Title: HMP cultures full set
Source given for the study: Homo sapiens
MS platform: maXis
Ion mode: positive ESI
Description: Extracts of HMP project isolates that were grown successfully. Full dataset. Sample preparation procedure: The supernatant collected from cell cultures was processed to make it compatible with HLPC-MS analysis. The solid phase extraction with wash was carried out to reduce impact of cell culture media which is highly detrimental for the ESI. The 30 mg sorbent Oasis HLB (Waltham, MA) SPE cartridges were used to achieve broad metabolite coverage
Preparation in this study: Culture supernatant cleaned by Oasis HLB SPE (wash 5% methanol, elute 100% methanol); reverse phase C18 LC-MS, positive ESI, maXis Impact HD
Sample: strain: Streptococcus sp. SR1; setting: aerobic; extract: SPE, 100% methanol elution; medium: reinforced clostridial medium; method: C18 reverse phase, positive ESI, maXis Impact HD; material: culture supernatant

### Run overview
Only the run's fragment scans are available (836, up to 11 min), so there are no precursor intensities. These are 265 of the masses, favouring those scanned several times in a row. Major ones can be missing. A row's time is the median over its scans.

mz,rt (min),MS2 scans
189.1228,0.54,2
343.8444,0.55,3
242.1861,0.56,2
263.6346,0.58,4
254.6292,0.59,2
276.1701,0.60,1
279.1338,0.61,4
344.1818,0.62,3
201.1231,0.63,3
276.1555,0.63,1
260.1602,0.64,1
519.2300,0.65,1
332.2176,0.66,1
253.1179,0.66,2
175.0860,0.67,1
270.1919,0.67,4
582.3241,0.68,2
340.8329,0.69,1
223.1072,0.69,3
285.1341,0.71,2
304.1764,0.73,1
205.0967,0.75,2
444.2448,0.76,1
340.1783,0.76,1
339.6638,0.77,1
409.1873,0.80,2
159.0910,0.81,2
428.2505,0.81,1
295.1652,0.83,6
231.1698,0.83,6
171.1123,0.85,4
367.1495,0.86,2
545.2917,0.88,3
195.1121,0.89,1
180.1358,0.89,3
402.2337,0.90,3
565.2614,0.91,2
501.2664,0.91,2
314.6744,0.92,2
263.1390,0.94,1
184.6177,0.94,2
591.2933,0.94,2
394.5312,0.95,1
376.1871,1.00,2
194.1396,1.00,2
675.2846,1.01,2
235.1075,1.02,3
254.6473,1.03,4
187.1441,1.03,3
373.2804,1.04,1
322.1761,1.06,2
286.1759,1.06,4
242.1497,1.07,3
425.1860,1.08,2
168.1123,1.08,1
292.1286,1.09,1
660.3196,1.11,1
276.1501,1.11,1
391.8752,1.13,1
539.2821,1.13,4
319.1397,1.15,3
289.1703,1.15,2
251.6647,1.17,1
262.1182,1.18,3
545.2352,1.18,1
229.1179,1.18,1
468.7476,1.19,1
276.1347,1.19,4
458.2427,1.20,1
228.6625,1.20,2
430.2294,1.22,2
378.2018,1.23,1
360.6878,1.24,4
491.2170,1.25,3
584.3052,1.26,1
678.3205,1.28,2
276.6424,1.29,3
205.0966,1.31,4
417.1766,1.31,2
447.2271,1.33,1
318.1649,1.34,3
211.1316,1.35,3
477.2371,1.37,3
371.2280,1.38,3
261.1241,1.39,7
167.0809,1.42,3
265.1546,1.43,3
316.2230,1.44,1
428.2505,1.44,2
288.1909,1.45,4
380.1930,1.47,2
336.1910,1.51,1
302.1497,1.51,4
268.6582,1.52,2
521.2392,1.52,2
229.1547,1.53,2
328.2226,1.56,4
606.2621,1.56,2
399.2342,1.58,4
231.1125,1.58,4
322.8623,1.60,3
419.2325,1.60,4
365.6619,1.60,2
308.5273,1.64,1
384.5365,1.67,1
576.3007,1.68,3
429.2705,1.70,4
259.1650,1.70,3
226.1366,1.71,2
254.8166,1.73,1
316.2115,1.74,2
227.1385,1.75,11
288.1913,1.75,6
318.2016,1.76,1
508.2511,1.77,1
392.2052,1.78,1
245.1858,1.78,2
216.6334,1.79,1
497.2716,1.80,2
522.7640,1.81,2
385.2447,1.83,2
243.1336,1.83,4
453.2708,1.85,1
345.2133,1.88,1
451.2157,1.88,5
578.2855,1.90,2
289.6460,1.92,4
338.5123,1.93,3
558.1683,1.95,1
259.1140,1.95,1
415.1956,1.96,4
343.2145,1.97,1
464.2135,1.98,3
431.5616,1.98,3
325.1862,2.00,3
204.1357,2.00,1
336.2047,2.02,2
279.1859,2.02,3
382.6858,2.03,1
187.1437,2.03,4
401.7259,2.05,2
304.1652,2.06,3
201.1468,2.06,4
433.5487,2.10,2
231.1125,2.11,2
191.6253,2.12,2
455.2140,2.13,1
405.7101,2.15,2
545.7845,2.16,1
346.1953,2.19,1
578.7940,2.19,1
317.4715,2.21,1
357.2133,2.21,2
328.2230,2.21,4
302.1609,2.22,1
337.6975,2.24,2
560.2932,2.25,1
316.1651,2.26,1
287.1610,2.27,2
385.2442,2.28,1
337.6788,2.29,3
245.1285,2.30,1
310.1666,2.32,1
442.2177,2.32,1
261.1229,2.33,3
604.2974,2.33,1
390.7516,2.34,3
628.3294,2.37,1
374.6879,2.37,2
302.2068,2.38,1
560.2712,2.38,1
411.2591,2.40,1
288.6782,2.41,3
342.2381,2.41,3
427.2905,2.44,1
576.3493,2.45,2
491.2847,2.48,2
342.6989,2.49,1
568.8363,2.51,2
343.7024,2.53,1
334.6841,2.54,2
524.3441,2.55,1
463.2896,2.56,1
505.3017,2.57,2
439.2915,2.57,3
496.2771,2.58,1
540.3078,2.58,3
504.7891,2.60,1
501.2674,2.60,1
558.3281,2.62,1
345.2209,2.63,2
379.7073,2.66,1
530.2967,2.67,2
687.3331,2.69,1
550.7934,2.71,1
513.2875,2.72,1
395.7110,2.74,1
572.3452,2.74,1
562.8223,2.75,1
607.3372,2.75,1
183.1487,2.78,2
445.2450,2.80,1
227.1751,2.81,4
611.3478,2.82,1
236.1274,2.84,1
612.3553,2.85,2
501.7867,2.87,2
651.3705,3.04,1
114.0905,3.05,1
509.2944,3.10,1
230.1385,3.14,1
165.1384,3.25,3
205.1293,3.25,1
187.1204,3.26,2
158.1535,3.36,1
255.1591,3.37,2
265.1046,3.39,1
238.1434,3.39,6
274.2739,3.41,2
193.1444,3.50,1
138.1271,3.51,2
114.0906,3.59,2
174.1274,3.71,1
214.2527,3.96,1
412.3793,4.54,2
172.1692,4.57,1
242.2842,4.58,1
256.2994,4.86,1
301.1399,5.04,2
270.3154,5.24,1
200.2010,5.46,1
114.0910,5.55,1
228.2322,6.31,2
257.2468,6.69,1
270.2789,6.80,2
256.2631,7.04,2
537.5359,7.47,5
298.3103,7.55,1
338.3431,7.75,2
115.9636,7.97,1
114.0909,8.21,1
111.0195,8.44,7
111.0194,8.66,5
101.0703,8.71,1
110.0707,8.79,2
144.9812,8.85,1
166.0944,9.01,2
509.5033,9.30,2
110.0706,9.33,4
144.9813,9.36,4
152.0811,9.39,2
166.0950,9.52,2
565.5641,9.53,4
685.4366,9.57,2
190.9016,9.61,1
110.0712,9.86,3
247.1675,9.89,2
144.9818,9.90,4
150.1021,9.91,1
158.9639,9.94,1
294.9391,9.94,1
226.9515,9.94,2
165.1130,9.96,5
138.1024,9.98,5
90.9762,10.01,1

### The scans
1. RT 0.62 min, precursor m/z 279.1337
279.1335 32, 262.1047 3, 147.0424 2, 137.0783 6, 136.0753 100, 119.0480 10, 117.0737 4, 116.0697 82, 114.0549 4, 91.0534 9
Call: tyrosyl-proline, C14H18N2O4, [M+H]+, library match (level 2). SMILES c1(O)ccc(CC(N)C(=O)N2CCCC2C(=O)O)cc1.
Assigned peaks:
91.0534 = C7H7+ benzyl/tropylium
114.0549 = C5H8NO2+
116.0697 = C5H10NO2+
119.0480 = C8H7O+
136.0753 = C8H10NO+ tyrosine immonium
147.0424 = C9H7O2+
262.1047 = C14H16NO4+
279.1335 = precursor

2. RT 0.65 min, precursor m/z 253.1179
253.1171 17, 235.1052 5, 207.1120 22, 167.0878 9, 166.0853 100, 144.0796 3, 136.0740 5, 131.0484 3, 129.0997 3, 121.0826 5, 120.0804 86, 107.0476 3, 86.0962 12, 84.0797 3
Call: [M+H]+ of C12H16N2O4. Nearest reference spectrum Ser-phe, NC(CO)C(=O)NC(Cc1ccccc1)C(=O)O; the fit is partial, so an isomer is as likely.
Assigned peaks:
84.0797 = C5H10N+
86.0962 = C5H12N+
131.0484 = C9H7O+
136.0740 = C8H10NO+
144.0796 = C10H10N+
166.0853 = C9H12NO2+
207.1120 = C11H15N2O2+
253.1171 = precursor

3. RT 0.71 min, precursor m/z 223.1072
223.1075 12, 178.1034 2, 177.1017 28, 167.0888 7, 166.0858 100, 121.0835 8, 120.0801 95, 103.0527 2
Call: Putatively Glycyl-L-phenylalanine (C11H14N2O3, [M+H]+): c1ccccc1CC(NC(=O)CN)C(=O)O.
Assigned peaks:
103.0527 = C8H7+
166.0858 = C9H12NO2+
177.1017 = C10H13N2O+
223.1075 = precursor

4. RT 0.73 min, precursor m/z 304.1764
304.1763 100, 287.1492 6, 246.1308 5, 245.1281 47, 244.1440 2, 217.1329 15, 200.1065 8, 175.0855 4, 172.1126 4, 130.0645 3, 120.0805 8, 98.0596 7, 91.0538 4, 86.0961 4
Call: [M+H]+ of C15H21N5O2; probably N=C(N)NCCCC1NC(=O)C(Cc2ccccc2)NC1=O or a near isomer. Class: Carboxylic acids and derivatives.
Assigned peaks:
86.0961 = C5H12N+
91.0538 = C7H7+
98.0596 = C5H8NO+
130.0645 = C9H8N+
175.0855 = C10H11N2O+
200.1065 = C13H14NO+
217.1329 = C13H17N2O+
244.1440 = C14H18N3O+
245.1281 = C14H17N2O2+
287.1492 = C15H19N4O2+
304.1763 = precursor

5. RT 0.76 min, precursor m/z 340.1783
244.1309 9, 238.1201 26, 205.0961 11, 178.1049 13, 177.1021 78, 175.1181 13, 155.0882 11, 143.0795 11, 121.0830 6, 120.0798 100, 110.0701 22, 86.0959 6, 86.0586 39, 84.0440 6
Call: Tentatively Alogliptin, Cn1c(=O)cc(N2CCCC(N)C2)n(Cc2ccccc2C#N)c1=O or a related isomer (C18H21N5O2, [M+H]+). A better scan would help confirm this.
Assigned peaks:
84.0440 = C4H6NO+
86.0959 = C5H12N+
110.0701 = C5H8N3+
175.1181 = C6H15N4O2+
177.1021 = C10H13N2O+
205.0961 = C11H13N2O2+
244.1309 = C15H18NO2+
Ranked candidates for C18H21N5O2 [M+H]+:
38% Alogliptin, Cn1c(=O)cc(N2CCCC(N)C2)n(Cc2ccccc2C#N)c1=O
62% none of these

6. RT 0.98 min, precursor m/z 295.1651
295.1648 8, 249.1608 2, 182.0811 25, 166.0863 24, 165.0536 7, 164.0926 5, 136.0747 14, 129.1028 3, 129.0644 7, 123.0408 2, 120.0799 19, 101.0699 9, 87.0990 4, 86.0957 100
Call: Tentatively H-Leu-Tyr-OH, CC(C)CC(N)C(=O)NC(Cc1ccc(O)cc1)C(=O)O or a related isomer (C15H22N2O4, [M+H]+). Class: Carboxylic acids and derivatives.
Assigned peaks:
86.0957 = C5H12N+
101.0699 = C4H9N2O+
129.0644 = C5H9N2O2+
136.0747 = C8H10NO+
165.0536 = C9H9O3+
166.0863 = C9H12NO2+
182.0811 = C9H12NO3+
295.1648 = precursor

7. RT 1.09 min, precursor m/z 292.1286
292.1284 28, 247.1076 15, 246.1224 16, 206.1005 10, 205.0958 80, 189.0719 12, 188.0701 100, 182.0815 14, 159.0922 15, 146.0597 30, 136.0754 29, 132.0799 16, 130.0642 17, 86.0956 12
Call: [M+H]+ of C14H17N3O4; probably NC(CO)C(=O)NC(Cc1c[nH]c2ccccc12)C(=O)O or a near isomer.
Assigned peaks:
86.0956 = C5H12N+
130.0642 = C9H8N+
132.0799 = C9H10N+
136.0754 = C8H10NO+
146.0597 = C9H8NO+
182.0815 = C9H12NO3+
188.0701 = C11H10NO2+
205.0958 = C11H13N2O2+
246.1224 = C13H16N3O2+
247.1076 = C13H15N2O3+
292.1284 = precursor

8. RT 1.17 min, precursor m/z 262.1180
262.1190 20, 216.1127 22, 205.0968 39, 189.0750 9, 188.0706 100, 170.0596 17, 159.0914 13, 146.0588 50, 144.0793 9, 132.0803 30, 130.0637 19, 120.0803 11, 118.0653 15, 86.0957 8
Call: Tentatively Glycyl-tryptophan, NCC(=O)NC(Cc1c[nH]c2ccccc12)C(=O)O or a related isomer (C13H15N3O3, [M+H]+). Class: Carboxylic acids and derivatives.
Assigned peaks:
86.0957 = C5H12N+
118.0653 = C8H8N+
130.0637 = C9H8N+
132.0803 = C9H10N+
144.0793 = C10H10N+
146.0588 = C9H8NO+
159.0914 = C10H11N2+
170.0596 = C11H8NO+
188.0706 = C11H10NO2+
205.0968 = C11H13N2O2+
216.1127 = C12H14N3O+
262.1190 = precursor

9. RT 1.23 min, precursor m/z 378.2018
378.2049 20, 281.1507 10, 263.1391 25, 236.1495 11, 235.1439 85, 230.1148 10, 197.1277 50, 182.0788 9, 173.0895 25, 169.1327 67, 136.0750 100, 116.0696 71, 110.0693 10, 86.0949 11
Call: Tentatively Tyr-Val-Pro, CC(C)C(NC(=O)C(N)Cc1ccc(O)cc1)C(=O)N1CCCC1C(=O)O or a related isomer (C19H27N3O5, [M+H]+). Class: Carboxylic acids and derivatives.
Assigned peaks:
86.0949 = C5H12N+
116.0696 = C5H10NO2+
136.0750 = C8H10NO+
169.1327 = C9H17N2O+
182.0788 = C9H12NO3+
197.1277 = C10H17N2O2+
230.1148 = C14H16NO2+
235.1439 = C13H19N2O2+
263.1391 = C14H19N2O3+

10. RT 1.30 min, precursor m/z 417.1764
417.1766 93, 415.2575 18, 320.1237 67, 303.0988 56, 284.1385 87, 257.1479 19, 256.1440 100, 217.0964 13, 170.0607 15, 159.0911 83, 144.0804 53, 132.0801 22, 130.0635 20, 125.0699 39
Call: [M+H]+ of C20H24N4O6; probably O=C(O)CC(NC(=O)C(Cc1c[nH]c2ccccc12)NC(=O)C1CCCN1)C(=O)O or a near isomer.
Assigned peaks:
125.0699 = C6H9N2O+
130.0635 = C9H8N+
132.0801 = C9H10N+
144.0804 = C10H10N+
159.0911 = C10H11N2+
217.0964 = C12H13N2O2+
256.1440 = C15H18N3O+
284.1385 = C16H18N3O2+
303.0988 = C18H13N3O2+•
320.1237 = C15H18N3O5+
417.1766 = precursor

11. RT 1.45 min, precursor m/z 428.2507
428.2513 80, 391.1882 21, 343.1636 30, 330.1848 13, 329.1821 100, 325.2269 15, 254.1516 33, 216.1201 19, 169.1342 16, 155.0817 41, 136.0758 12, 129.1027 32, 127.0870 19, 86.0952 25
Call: [M+H]+ of C19H33N5O6; probably CC(C)C(N)C(=O)N1CCCC1C(=O)NCC(=O)NC(C(=O)NCC(=O)O)C(C)C or a near isomer.
Assigned peaks:
86.0952 = C5H12N+
127.0870 = C6H11N2O+
136.0758 = C8H10NO+
155.0817 = C7H11N2O2+
254.1516 = C17H20NO+
428.2513 = precursor

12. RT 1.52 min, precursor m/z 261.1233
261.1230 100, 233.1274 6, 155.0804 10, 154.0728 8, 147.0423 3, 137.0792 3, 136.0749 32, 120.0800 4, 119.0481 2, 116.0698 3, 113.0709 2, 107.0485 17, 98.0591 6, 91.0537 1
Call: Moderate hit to cyclo(tyrosyl-prolyl), C1(=O)C(Cc2ccc(O)cc2)N=C(O)C2CCCN12; C14H16N2O3 as [M+H]+. The formula is firmer than the structure. Compound class: Organic acids and derivatives > Carboxylic acids and derivatives.
Assigned peaks:
91.0537 = C7H7+
98.0591 = C5H8NO+
107.0485 = C7H7O+
113.0709 = C5H9N2O+
119.0481 = C8H7O+
136.0749 = C8H10NO+
147.0423 = C9H7O2+
154.0728 = C7H10N2O2+•
155.0804 = C7H11N2O2+
233.1274 = C13H17N2O2+
261.1230 = precursor

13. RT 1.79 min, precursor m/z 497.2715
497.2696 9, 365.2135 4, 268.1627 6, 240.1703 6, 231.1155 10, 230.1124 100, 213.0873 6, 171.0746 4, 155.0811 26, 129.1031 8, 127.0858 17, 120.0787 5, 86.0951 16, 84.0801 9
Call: Tentatively CCC(C)C(NC(=O)C1CCCN1C(=O)CN)C(=O)N1CCCC1C(=O)NC(CC(N)=O)C(=O)O or a related isomer (C22H36N6O7, [M+H]+). Class: Polypeptides.
Assigned peaks:
84.0801 = C5H10N+
86.0951 = C5H12N+
127.0858 = C6H11N2O+
155.0811 = C7H11N2O2+
230.1124 = C9H16N3O4+
240.1703 = C12H22N3O2+
497.2696 = precursor

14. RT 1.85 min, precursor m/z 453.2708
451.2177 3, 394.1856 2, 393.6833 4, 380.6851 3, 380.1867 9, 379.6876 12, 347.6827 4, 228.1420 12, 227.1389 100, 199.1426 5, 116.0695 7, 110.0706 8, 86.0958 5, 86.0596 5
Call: Tentatively cyclo(L-Leu-L-4-Hyp), CC(C)CC1NC(=O)C2CC(O)CN2C1=O or a related isomer (C11H18N2O3, [2M+H]+). Class: Carboxylic acids and derivatives. Another ion of the same compound would help confirm this.
Assigned peaks:
86.0596 = C4H8NO+
86.0958 = C5H12N+
110.0706 = C5H8N3+
116.0695 = C5H10NO2+
199.1426 = C10H19N2O2+
227.1389 = C11H19N2O3+

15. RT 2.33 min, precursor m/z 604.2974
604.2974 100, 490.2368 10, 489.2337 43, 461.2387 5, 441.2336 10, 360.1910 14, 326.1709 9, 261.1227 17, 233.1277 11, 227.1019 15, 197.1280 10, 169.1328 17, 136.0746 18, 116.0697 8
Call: [M+H]+ of C29H41N5O9; probably beta-casochemotide-1, CC(C)C(NC(=O)C1CCCN1C(=O)C(N)Cc1ccc(O)cc1)C(=O)NC(CCC(=O)O)C(=O)N1CCCC1C(=O)O or a near isomer. Class: Polypeptides.
Assigned peaks:
116.0697 = C5H10NO2+
136.0746 = C8H10NO+
169.1328 = C9H17N2O+
197.1280 = C10H17N2O2+
227.1019 = C10H15N2O4+
233.1277 = C13H17N2O2+
261.1227 = C14H17N2O3+
360.1910 = C19H26N3O4+
489.2337 = C24H33N4O7+
604.2974 = precursor

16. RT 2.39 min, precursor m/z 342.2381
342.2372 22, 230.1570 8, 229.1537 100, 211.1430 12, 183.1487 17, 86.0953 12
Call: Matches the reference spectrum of diprotin A. Formula C17H31N3O4, ion [M+H]+, structure C(C)(CC)C(NC(=O)C1CCCN1C(=O)C(N)C(C)CC)C(=O)O. No standard was run, so an isomer is possible.
Assigned peaks:
86.0953 = C5H12N+
183.1487 = C10H19N2O+
211.1430 = C11H19N2O2+
229.1537 = C11H21N2O3+
342.2372 = precursor

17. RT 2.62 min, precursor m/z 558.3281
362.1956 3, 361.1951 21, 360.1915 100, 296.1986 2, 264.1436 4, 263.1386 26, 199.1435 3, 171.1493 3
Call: [M+H]+ of C29H43N5O6; probably CC(C)C(N)C(=O)NC(C(=O)N1CCCC1C(=O)N1CCCC1C(=O)NC(Cc1ccccc1)C(=O)O)C(C)C or a near isomer.
Assigned peaks:
263.1386 = C14H19N2O3+
360.1915 = C19H26N3O4+

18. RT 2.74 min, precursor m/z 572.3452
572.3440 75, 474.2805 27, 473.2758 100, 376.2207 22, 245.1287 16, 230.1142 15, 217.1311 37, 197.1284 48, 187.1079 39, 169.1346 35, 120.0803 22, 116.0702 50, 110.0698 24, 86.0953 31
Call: Tentatively CC(C)CC(NC(=O)C(Cc1ccccc1)NC(=O)C1CCCN1C(=O)C1CCCN1C(=O)C(N)C(C)C)C(=O)O or a related isomer (C30H45N5O6, [M+H]+).
Assigned peaks:
86.0953 = C5H12N+
110.0698 = C5H8N3+
116.0702 = C5H10NO2+
187.1079 = C8H15N2O3+
197.1284 = C10H17N2O2+
245.1287 = C14H17N2O2+
376.2207 = C20H30N3O4+
572.3440 = precursor
Ranked candidates for C30H45N5O6 [M+H]+:
18% CC(C)CC(NC(=O)C(Cc1ccccc1)NC(=O)C1CCCN1C(=O)C1CCCN1C(=O)C(N)C(C)C)C(=O)O
3% CCC(C)C(NC(=O)C(Cc1ccccc1)NC(=O)C1CCCN1C(=O)C1CCCN1C(=O)C(N)C(C)C)C(=O)O (in silico)
79% none of these

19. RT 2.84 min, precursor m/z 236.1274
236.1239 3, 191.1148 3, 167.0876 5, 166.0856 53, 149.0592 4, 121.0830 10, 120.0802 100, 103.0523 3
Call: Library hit: Phe-C4:0; C13H17NO3; [M+H]+; CCCC(=O)NC(Cc1ccccc1)C(=O)O.
Assigned peaks:
149.0592 = C9H9O2+
166.0856 = C9H12NO2+

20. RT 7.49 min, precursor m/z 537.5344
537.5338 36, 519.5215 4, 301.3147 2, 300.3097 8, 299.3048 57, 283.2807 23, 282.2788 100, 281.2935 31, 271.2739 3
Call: Tentatively N-[2-(hexadecanoylamino)ethyl]hexadecanamide, CCCCCCCCCCCCCCCC(=O)NCCNC(=O)CCCCCCCCCCCCCCC or a related isomer (C34H68N2O2, [M+H]+).
Assigned peaks:
281.2935 = C18H37N2+
282.2788 = C18H36NO+
299.3048 = C18H39N2O+
537.5338 = precursor

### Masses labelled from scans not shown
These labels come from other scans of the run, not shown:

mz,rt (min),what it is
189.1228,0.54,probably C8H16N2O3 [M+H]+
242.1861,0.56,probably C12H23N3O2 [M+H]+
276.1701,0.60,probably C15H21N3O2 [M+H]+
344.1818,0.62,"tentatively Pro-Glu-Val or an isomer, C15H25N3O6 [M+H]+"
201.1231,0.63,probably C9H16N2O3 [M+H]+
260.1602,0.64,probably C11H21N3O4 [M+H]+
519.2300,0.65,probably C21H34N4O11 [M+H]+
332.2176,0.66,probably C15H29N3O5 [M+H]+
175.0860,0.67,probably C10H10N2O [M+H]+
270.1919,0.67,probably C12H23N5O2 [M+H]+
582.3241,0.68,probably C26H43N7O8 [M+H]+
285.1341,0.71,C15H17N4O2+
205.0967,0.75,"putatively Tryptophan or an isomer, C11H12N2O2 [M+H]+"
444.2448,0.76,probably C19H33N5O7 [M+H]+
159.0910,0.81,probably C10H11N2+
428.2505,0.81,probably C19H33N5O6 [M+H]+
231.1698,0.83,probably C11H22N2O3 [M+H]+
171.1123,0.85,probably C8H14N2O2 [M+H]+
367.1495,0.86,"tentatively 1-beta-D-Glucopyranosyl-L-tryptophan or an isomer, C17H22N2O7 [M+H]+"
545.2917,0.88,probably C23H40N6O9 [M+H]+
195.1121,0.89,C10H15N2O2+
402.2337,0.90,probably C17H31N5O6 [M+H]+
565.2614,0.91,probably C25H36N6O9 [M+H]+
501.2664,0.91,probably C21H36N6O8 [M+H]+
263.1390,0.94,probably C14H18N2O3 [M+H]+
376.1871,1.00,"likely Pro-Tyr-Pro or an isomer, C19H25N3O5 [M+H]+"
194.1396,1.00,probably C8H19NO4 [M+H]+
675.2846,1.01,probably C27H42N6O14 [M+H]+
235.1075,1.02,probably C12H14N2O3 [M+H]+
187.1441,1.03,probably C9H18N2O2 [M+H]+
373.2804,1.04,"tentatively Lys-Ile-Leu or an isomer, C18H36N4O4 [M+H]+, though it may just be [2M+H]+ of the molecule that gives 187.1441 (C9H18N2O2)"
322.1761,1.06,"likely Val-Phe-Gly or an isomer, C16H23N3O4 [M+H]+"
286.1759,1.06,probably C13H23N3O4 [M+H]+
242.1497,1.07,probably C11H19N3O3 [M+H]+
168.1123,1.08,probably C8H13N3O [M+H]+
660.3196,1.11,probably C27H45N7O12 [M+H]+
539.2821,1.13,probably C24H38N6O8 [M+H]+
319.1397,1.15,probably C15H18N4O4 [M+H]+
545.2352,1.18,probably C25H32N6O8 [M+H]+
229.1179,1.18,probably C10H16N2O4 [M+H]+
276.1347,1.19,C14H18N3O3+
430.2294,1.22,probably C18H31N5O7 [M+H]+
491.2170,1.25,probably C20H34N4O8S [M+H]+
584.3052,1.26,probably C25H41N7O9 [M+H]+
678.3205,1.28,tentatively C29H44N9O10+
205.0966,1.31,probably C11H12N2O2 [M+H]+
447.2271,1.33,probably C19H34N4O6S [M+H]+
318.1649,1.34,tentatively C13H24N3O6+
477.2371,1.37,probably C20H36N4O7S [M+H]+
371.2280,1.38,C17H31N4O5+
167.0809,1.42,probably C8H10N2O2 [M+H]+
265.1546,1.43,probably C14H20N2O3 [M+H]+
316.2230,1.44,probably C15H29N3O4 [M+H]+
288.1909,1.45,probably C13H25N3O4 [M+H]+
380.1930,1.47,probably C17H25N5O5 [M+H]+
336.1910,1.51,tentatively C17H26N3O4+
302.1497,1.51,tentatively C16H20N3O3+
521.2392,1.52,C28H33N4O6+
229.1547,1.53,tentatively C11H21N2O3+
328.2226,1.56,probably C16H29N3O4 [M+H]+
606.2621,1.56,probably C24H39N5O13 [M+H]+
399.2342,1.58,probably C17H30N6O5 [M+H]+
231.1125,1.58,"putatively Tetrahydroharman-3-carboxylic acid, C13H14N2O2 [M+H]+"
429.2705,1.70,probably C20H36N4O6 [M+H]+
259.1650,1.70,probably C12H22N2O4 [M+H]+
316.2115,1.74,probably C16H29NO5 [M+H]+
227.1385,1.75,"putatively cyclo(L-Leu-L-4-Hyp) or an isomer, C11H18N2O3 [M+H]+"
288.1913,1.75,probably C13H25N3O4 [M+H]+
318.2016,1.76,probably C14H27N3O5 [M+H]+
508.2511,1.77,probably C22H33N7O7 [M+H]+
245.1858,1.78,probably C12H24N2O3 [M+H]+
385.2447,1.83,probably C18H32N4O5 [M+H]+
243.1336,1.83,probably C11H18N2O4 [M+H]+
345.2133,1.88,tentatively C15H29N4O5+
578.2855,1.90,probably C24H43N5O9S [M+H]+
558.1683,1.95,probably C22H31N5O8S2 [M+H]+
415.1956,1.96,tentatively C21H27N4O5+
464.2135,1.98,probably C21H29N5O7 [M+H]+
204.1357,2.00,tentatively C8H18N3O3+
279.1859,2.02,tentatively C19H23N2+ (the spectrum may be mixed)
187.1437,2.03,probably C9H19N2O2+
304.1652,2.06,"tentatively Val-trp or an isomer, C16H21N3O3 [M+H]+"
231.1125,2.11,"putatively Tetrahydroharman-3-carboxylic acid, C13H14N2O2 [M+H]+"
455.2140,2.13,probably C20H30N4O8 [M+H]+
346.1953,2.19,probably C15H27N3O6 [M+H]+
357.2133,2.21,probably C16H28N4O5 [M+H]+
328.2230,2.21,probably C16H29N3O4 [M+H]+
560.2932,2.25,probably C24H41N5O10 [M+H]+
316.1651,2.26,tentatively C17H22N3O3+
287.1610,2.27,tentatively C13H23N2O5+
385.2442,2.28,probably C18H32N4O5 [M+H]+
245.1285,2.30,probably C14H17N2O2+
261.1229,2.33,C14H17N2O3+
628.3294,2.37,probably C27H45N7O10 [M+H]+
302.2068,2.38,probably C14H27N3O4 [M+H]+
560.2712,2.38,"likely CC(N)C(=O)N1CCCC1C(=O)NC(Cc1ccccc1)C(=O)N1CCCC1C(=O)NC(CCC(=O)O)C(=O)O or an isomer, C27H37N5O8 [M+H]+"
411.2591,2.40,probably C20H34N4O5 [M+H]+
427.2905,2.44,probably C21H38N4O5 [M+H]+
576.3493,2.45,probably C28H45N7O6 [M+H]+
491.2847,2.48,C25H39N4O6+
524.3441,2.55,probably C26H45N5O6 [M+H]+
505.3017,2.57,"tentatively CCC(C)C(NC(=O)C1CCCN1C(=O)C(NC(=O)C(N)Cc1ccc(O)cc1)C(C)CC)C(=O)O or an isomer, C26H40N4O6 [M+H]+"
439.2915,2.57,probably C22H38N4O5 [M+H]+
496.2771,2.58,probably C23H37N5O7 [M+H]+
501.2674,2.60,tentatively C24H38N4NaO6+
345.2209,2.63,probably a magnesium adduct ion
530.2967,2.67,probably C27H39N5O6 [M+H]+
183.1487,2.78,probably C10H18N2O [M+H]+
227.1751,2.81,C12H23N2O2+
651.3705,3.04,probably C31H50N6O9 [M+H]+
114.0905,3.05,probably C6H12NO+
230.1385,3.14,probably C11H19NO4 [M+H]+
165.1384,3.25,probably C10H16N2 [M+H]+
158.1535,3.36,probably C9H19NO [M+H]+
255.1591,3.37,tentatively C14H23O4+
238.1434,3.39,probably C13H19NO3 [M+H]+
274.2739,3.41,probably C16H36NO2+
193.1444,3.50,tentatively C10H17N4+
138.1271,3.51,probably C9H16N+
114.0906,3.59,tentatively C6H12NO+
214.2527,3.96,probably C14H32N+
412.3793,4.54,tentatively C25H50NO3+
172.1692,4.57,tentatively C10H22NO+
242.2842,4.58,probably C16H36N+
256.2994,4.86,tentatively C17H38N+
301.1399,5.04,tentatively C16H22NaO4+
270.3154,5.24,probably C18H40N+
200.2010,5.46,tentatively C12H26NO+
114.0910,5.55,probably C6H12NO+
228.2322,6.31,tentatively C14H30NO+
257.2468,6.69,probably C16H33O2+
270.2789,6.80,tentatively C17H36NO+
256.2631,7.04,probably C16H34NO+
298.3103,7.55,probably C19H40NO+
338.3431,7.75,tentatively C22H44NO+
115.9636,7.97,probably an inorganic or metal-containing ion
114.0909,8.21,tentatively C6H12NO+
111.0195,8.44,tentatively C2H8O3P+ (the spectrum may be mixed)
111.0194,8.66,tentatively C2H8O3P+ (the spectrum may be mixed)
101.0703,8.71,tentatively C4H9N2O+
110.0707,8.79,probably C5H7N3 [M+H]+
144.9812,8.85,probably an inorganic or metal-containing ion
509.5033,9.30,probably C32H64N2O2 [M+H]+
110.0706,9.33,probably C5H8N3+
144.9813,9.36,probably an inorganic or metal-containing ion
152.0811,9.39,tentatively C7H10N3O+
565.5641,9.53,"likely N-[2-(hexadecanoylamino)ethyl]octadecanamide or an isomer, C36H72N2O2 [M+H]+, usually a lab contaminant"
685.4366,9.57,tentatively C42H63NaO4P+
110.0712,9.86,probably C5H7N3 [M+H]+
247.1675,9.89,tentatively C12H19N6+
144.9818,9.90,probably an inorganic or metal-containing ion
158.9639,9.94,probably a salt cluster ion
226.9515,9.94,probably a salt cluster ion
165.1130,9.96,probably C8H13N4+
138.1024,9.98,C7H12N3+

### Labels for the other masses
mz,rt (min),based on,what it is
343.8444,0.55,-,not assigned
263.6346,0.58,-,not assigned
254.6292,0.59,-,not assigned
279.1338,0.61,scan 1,"putatively tyrosyl-proline, C14H18N2O4 [M+H]+"
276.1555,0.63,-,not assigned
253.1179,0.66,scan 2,"tentatively Ser-phe or an isomer, C12H16N2O4 [M+H]+"
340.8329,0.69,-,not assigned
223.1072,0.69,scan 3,"putatively Glycyl-L-phenylalanine, C11H14N2O3 [M+H]+"
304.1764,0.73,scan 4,"likely N=C(N)NCCCC1NC(=O)C(Cc2ccccc2)NC1=O or an isomer, C15H21N5O2 [M+H]+"
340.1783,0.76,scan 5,"tentatively Alogliptin or an isomer, C18H21N5O2 [M+H]+"
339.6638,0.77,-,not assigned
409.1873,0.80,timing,probably [2M+H]+ of the molecule that gives 205.0967 (putatively Tryptophan or an isomer)
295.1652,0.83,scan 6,"tentatively H-Leu-Tyr-OH or an isomer, C15H22N2O4 [M+H]+"
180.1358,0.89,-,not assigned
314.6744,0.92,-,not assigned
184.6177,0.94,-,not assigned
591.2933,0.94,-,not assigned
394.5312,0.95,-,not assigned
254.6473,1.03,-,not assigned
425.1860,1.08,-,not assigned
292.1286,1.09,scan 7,"likely NC(CO)C(=O)NC(Cc1c[nH]c2ccccc12)C(=O)O or an isomer, C14H17N3O4 [M+H]+"
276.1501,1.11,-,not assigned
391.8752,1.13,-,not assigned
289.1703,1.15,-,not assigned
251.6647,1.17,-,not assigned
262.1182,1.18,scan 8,"tentatively Glycyl-tryptophan or an isomer, C13H15N3O3 [M+H]+"
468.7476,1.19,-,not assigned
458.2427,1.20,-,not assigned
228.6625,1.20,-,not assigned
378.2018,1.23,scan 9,"tentatively Tyr-Val-Pro or an isomer, C19H27N3O5 [M+H]+"
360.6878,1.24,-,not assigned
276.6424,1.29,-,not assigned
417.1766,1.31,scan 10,"likely O=C(O)CC(NC(=O)C(Cc1c[nH]c2ccccc12)NC(=O)C1CCCN1)C(=O)O or an isomer, C20H24N4O6 [M+H]+"
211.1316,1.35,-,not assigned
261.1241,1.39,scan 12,"tentatively cyclo(tyrosyl-prolyl) or an isomer, C14H16N2O3 [M+H]+"
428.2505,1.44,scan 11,"likely CC(C)C(N)C(=O)N1CCCC1C(=O)NCC(=O)NC(C(=O)NCC(=O)O)C(C)C or an isomer, C19H33N5O6 [M+H]+"
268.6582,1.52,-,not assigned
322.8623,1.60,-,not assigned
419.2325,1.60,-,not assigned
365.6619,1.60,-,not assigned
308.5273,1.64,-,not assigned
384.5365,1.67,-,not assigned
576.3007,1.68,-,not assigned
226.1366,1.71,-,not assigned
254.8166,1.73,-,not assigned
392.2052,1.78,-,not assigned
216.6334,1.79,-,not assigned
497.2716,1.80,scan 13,"tentatively CCC(C)C(NC(=O)C1CCCN1C(=O)CN)C(=O)N1CCCC1C(=O)NC(CC(N)=O)C(=O)O or an isomer, C22H36N6O7 [M+H]+"
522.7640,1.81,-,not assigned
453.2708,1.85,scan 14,"tentatively cyclo(L-Leu-L-4-Hyp) or an isomer, C11H18N2O3 [2M+H]+"
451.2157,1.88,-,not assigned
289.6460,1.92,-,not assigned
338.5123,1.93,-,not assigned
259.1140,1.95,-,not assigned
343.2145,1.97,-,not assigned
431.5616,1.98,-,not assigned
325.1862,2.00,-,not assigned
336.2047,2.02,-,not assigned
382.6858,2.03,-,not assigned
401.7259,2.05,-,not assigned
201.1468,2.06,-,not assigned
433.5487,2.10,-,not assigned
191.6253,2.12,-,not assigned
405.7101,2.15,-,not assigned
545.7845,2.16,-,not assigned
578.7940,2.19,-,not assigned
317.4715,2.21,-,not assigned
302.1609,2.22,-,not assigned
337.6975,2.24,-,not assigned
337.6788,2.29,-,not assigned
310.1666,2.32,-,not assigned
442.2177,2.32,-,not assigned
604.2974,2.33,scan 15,"likely beta-casochemotide-1 or an isomer, C29H41N5O9 [M+H]+"
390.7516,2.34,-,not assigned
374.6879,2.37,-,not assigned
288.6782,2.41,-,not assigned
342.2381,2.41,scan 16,"putatively diprotin A or an isomer, C17H31N3O4 [M+H]+"
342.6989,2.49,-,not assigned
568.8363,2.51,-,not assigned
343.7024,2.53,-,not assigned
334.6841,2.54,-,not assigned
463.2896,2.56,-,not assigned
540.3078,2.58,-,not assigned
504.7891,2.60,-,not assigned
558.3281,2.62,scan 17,"likely CC(C)C(N)C(=O)NC(C(=O)N1CCCC1C(=O)N1CCCC1C(=O)NC(Cc1ccccc1)C(=O)O)C(C)C or an isomer, C29H43N5O6 [M+H]+"
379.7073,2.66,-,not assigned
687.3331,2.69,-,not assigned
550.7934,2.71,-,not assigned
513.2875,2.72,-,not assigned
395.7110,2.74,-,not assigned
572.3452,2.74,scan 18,"tentatively CC(C)CC(NC(=O)C(Cc1ccccc1)NC(=O)C1CCCN1C(=O)C1CCCN1C(=O)C(N)C(C)C)C(=O)O or an isomer, C30H45N5O6 [M+H]+"
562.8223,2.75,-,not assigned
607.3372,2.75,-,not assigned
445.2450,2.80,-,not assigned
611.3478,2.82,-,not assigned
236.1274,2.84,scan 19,"putatively Phe-C4:0, C13H17NO3 [M+H]+"
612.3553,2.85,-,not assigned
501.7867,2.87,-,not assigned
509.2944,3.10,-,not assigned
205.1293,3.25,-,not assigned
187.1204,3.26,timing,probably [M+Na]+ of the molecule that gives 165.1384 (C10H16N2)
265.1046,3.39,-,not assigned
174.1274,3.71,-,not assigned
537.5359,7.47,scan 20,"tentatively N-[2-(hexadecanoylamino)ethyl]hexadecanamide or an isomer, C34H68N2O2 [M+H]+, usually a lab contaminant"
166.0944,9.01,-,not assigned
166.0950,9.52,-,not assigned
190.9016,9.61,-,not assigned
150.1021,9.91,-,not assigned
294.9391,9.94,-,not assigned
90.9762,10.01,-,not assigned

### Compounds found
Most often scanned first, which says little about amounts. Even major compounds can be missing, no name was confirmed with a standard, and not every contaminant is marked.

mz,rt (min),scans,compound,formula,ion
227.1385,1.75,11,putatively cyclo(L-Leu-L-4-Hyp) or an isomer,C11H18N2O3,[M+H]+
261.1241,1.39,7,tentatively cyclo(tyrosyl-prolyl) or an isomer,C14H16N2O3,[M+H]+
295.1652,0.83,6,tentatively H-Leu-Tyr-OH or an isomer,C15H22N2O4,[M+H]+
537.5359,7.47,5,"tentatively N-[2-(hexadecanoylamino)ethyl]hexadecanamide or an isomer, usually a lab contaminant",C34H68N2O2,[M+H]+
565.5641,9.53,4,"likely N-[2-(hexadecanoylamino)ethyl]octadecanamide or an isomer, usually a lab contaminant",C36H72N2O2,[M+H]+
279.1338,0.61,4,putatively tyrosyl-proline,C14H18N2O4,[M+H]+
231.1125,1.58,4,putatively Tetrahydroharman-3-carboxylic acid,C13H14N2O2,[M+H]+
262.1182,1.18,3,tentatively Glycyl-tryptophan or an isomer,C13H15N3O3,[M+H]+
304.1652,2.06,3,tentatively Val-trp or an isomer,C16H21N3O3,[M+H]+
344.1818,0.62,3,tentatively Pro-Glu-Val or an isomer,C15H25N3O6,[M+H]+
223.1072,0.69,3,putatively Glycyl-L-phenylalanine,C11H14N2O3,[M+H]+
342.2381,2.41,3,putatively diprotin A or an isomer,C17H31N3O4,[M+H]+
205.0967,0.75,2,putatively Tryptophan or an isomer,C11H12N2O2,[M+H]+
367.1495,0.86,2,tentatively 1-beta-D-Glucopyranosyl-L-tryptophan or an isomer,C17H22N2O7,[M+H]+
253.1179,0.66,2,tentatively Ser-phe or an isomer,C12H16N2O4,[M+H]+
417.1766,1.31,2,likely O=C(O)CC(NC(=O)C(Cc1c[nH]c2ccccc12)NC(=O)C1CCCN1)C(=O)O or an isomer,C20H24N4O6,[M+H]+
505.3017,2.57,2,tentatively CCC(C)C(NC(=O)C1CCCN1C(=O)C(NC(=O)C(N)Cc1ccc(O)cc1)C(C)CC)C(=O)O or an isomer,C26H40N4O6,[M+H]+
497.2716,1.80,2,tentatively CCC(C)C(NC(=O)C1CCCN1C(=O)CN)C(=O)N1CCCC1C(=O)NC(CC(N)=O)C(=O)O or an isomer,C22H36N6O7,[M+H]+
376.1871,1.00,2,likely Pro-Tyr-Pro or an isomer,C19H25N3O5,[M+H]+
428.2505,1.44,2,likely CC(C)C(N)C(=O)N1CCCC1C(=O)NCC(=O)NC(C(=O)NCC(=O)O)C(C)C or an isomer,C19H33N5O6,[M+H]+
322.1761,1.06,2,likely Val-Phe-Gly or an isomer,C16H23N3O4,[M+H]+
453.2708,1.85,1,tentatively cyclo(L-Leu-L-4-Hyp) or an isomer,C11H18N2O3,[2M+H]+
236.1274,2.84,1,putatively Phe-C4:0,C13H17NO3,[M+H]+
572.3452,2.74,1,tentatively CC(C)CC(NC(=O)C(Cc1ccccc1)NC(=O)C1CCCN1C(=O)C1CCCN1C(=O)C(N)C(C)C)C(=O)O or an isomer,C30H45N5O6,[M+H]+
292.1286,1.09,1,likely NC(CO)C(=O)NC(Cc1c[nH]c2ccccc12)C(=O)O or an isomer,C14H17N3O4,[M+H]+
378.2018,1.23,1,tentatively Tyr-Val-Pro or an isomer,C19H27N3O5,[M+H]+
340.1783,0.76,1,tentatively Alogliptin or an isomer,C18H21N5O2,[M+H]+
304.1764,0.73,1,likely N=C(N)NCCCC1NC(=O)C(Cc2ccccc2)NC1=O or an isomer,C15H21N5O2,[M+H]+
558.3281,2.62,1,likely CC(C)C(N)C(=O)NC(C(=O)N1CCCC1C(=O)N1CCCC1C(=O)NC(Cc1ccccc1)C(=O)O)C(C)C or an isomer,C29H43N5O6,[M+H]+
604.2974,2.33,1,likely beta-casochemotide-1 or an isomer,C29H41N5O9,[M+H]+
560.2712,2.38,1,likely CC(N)C(=O)N1CCCC1C(=O)NC(Cc1ccccc1)C(=O)N1CCCC1C(=O)NC(CCC(=O)O)C(=O)O or an isomer,C27H37N5O8,[M+H]+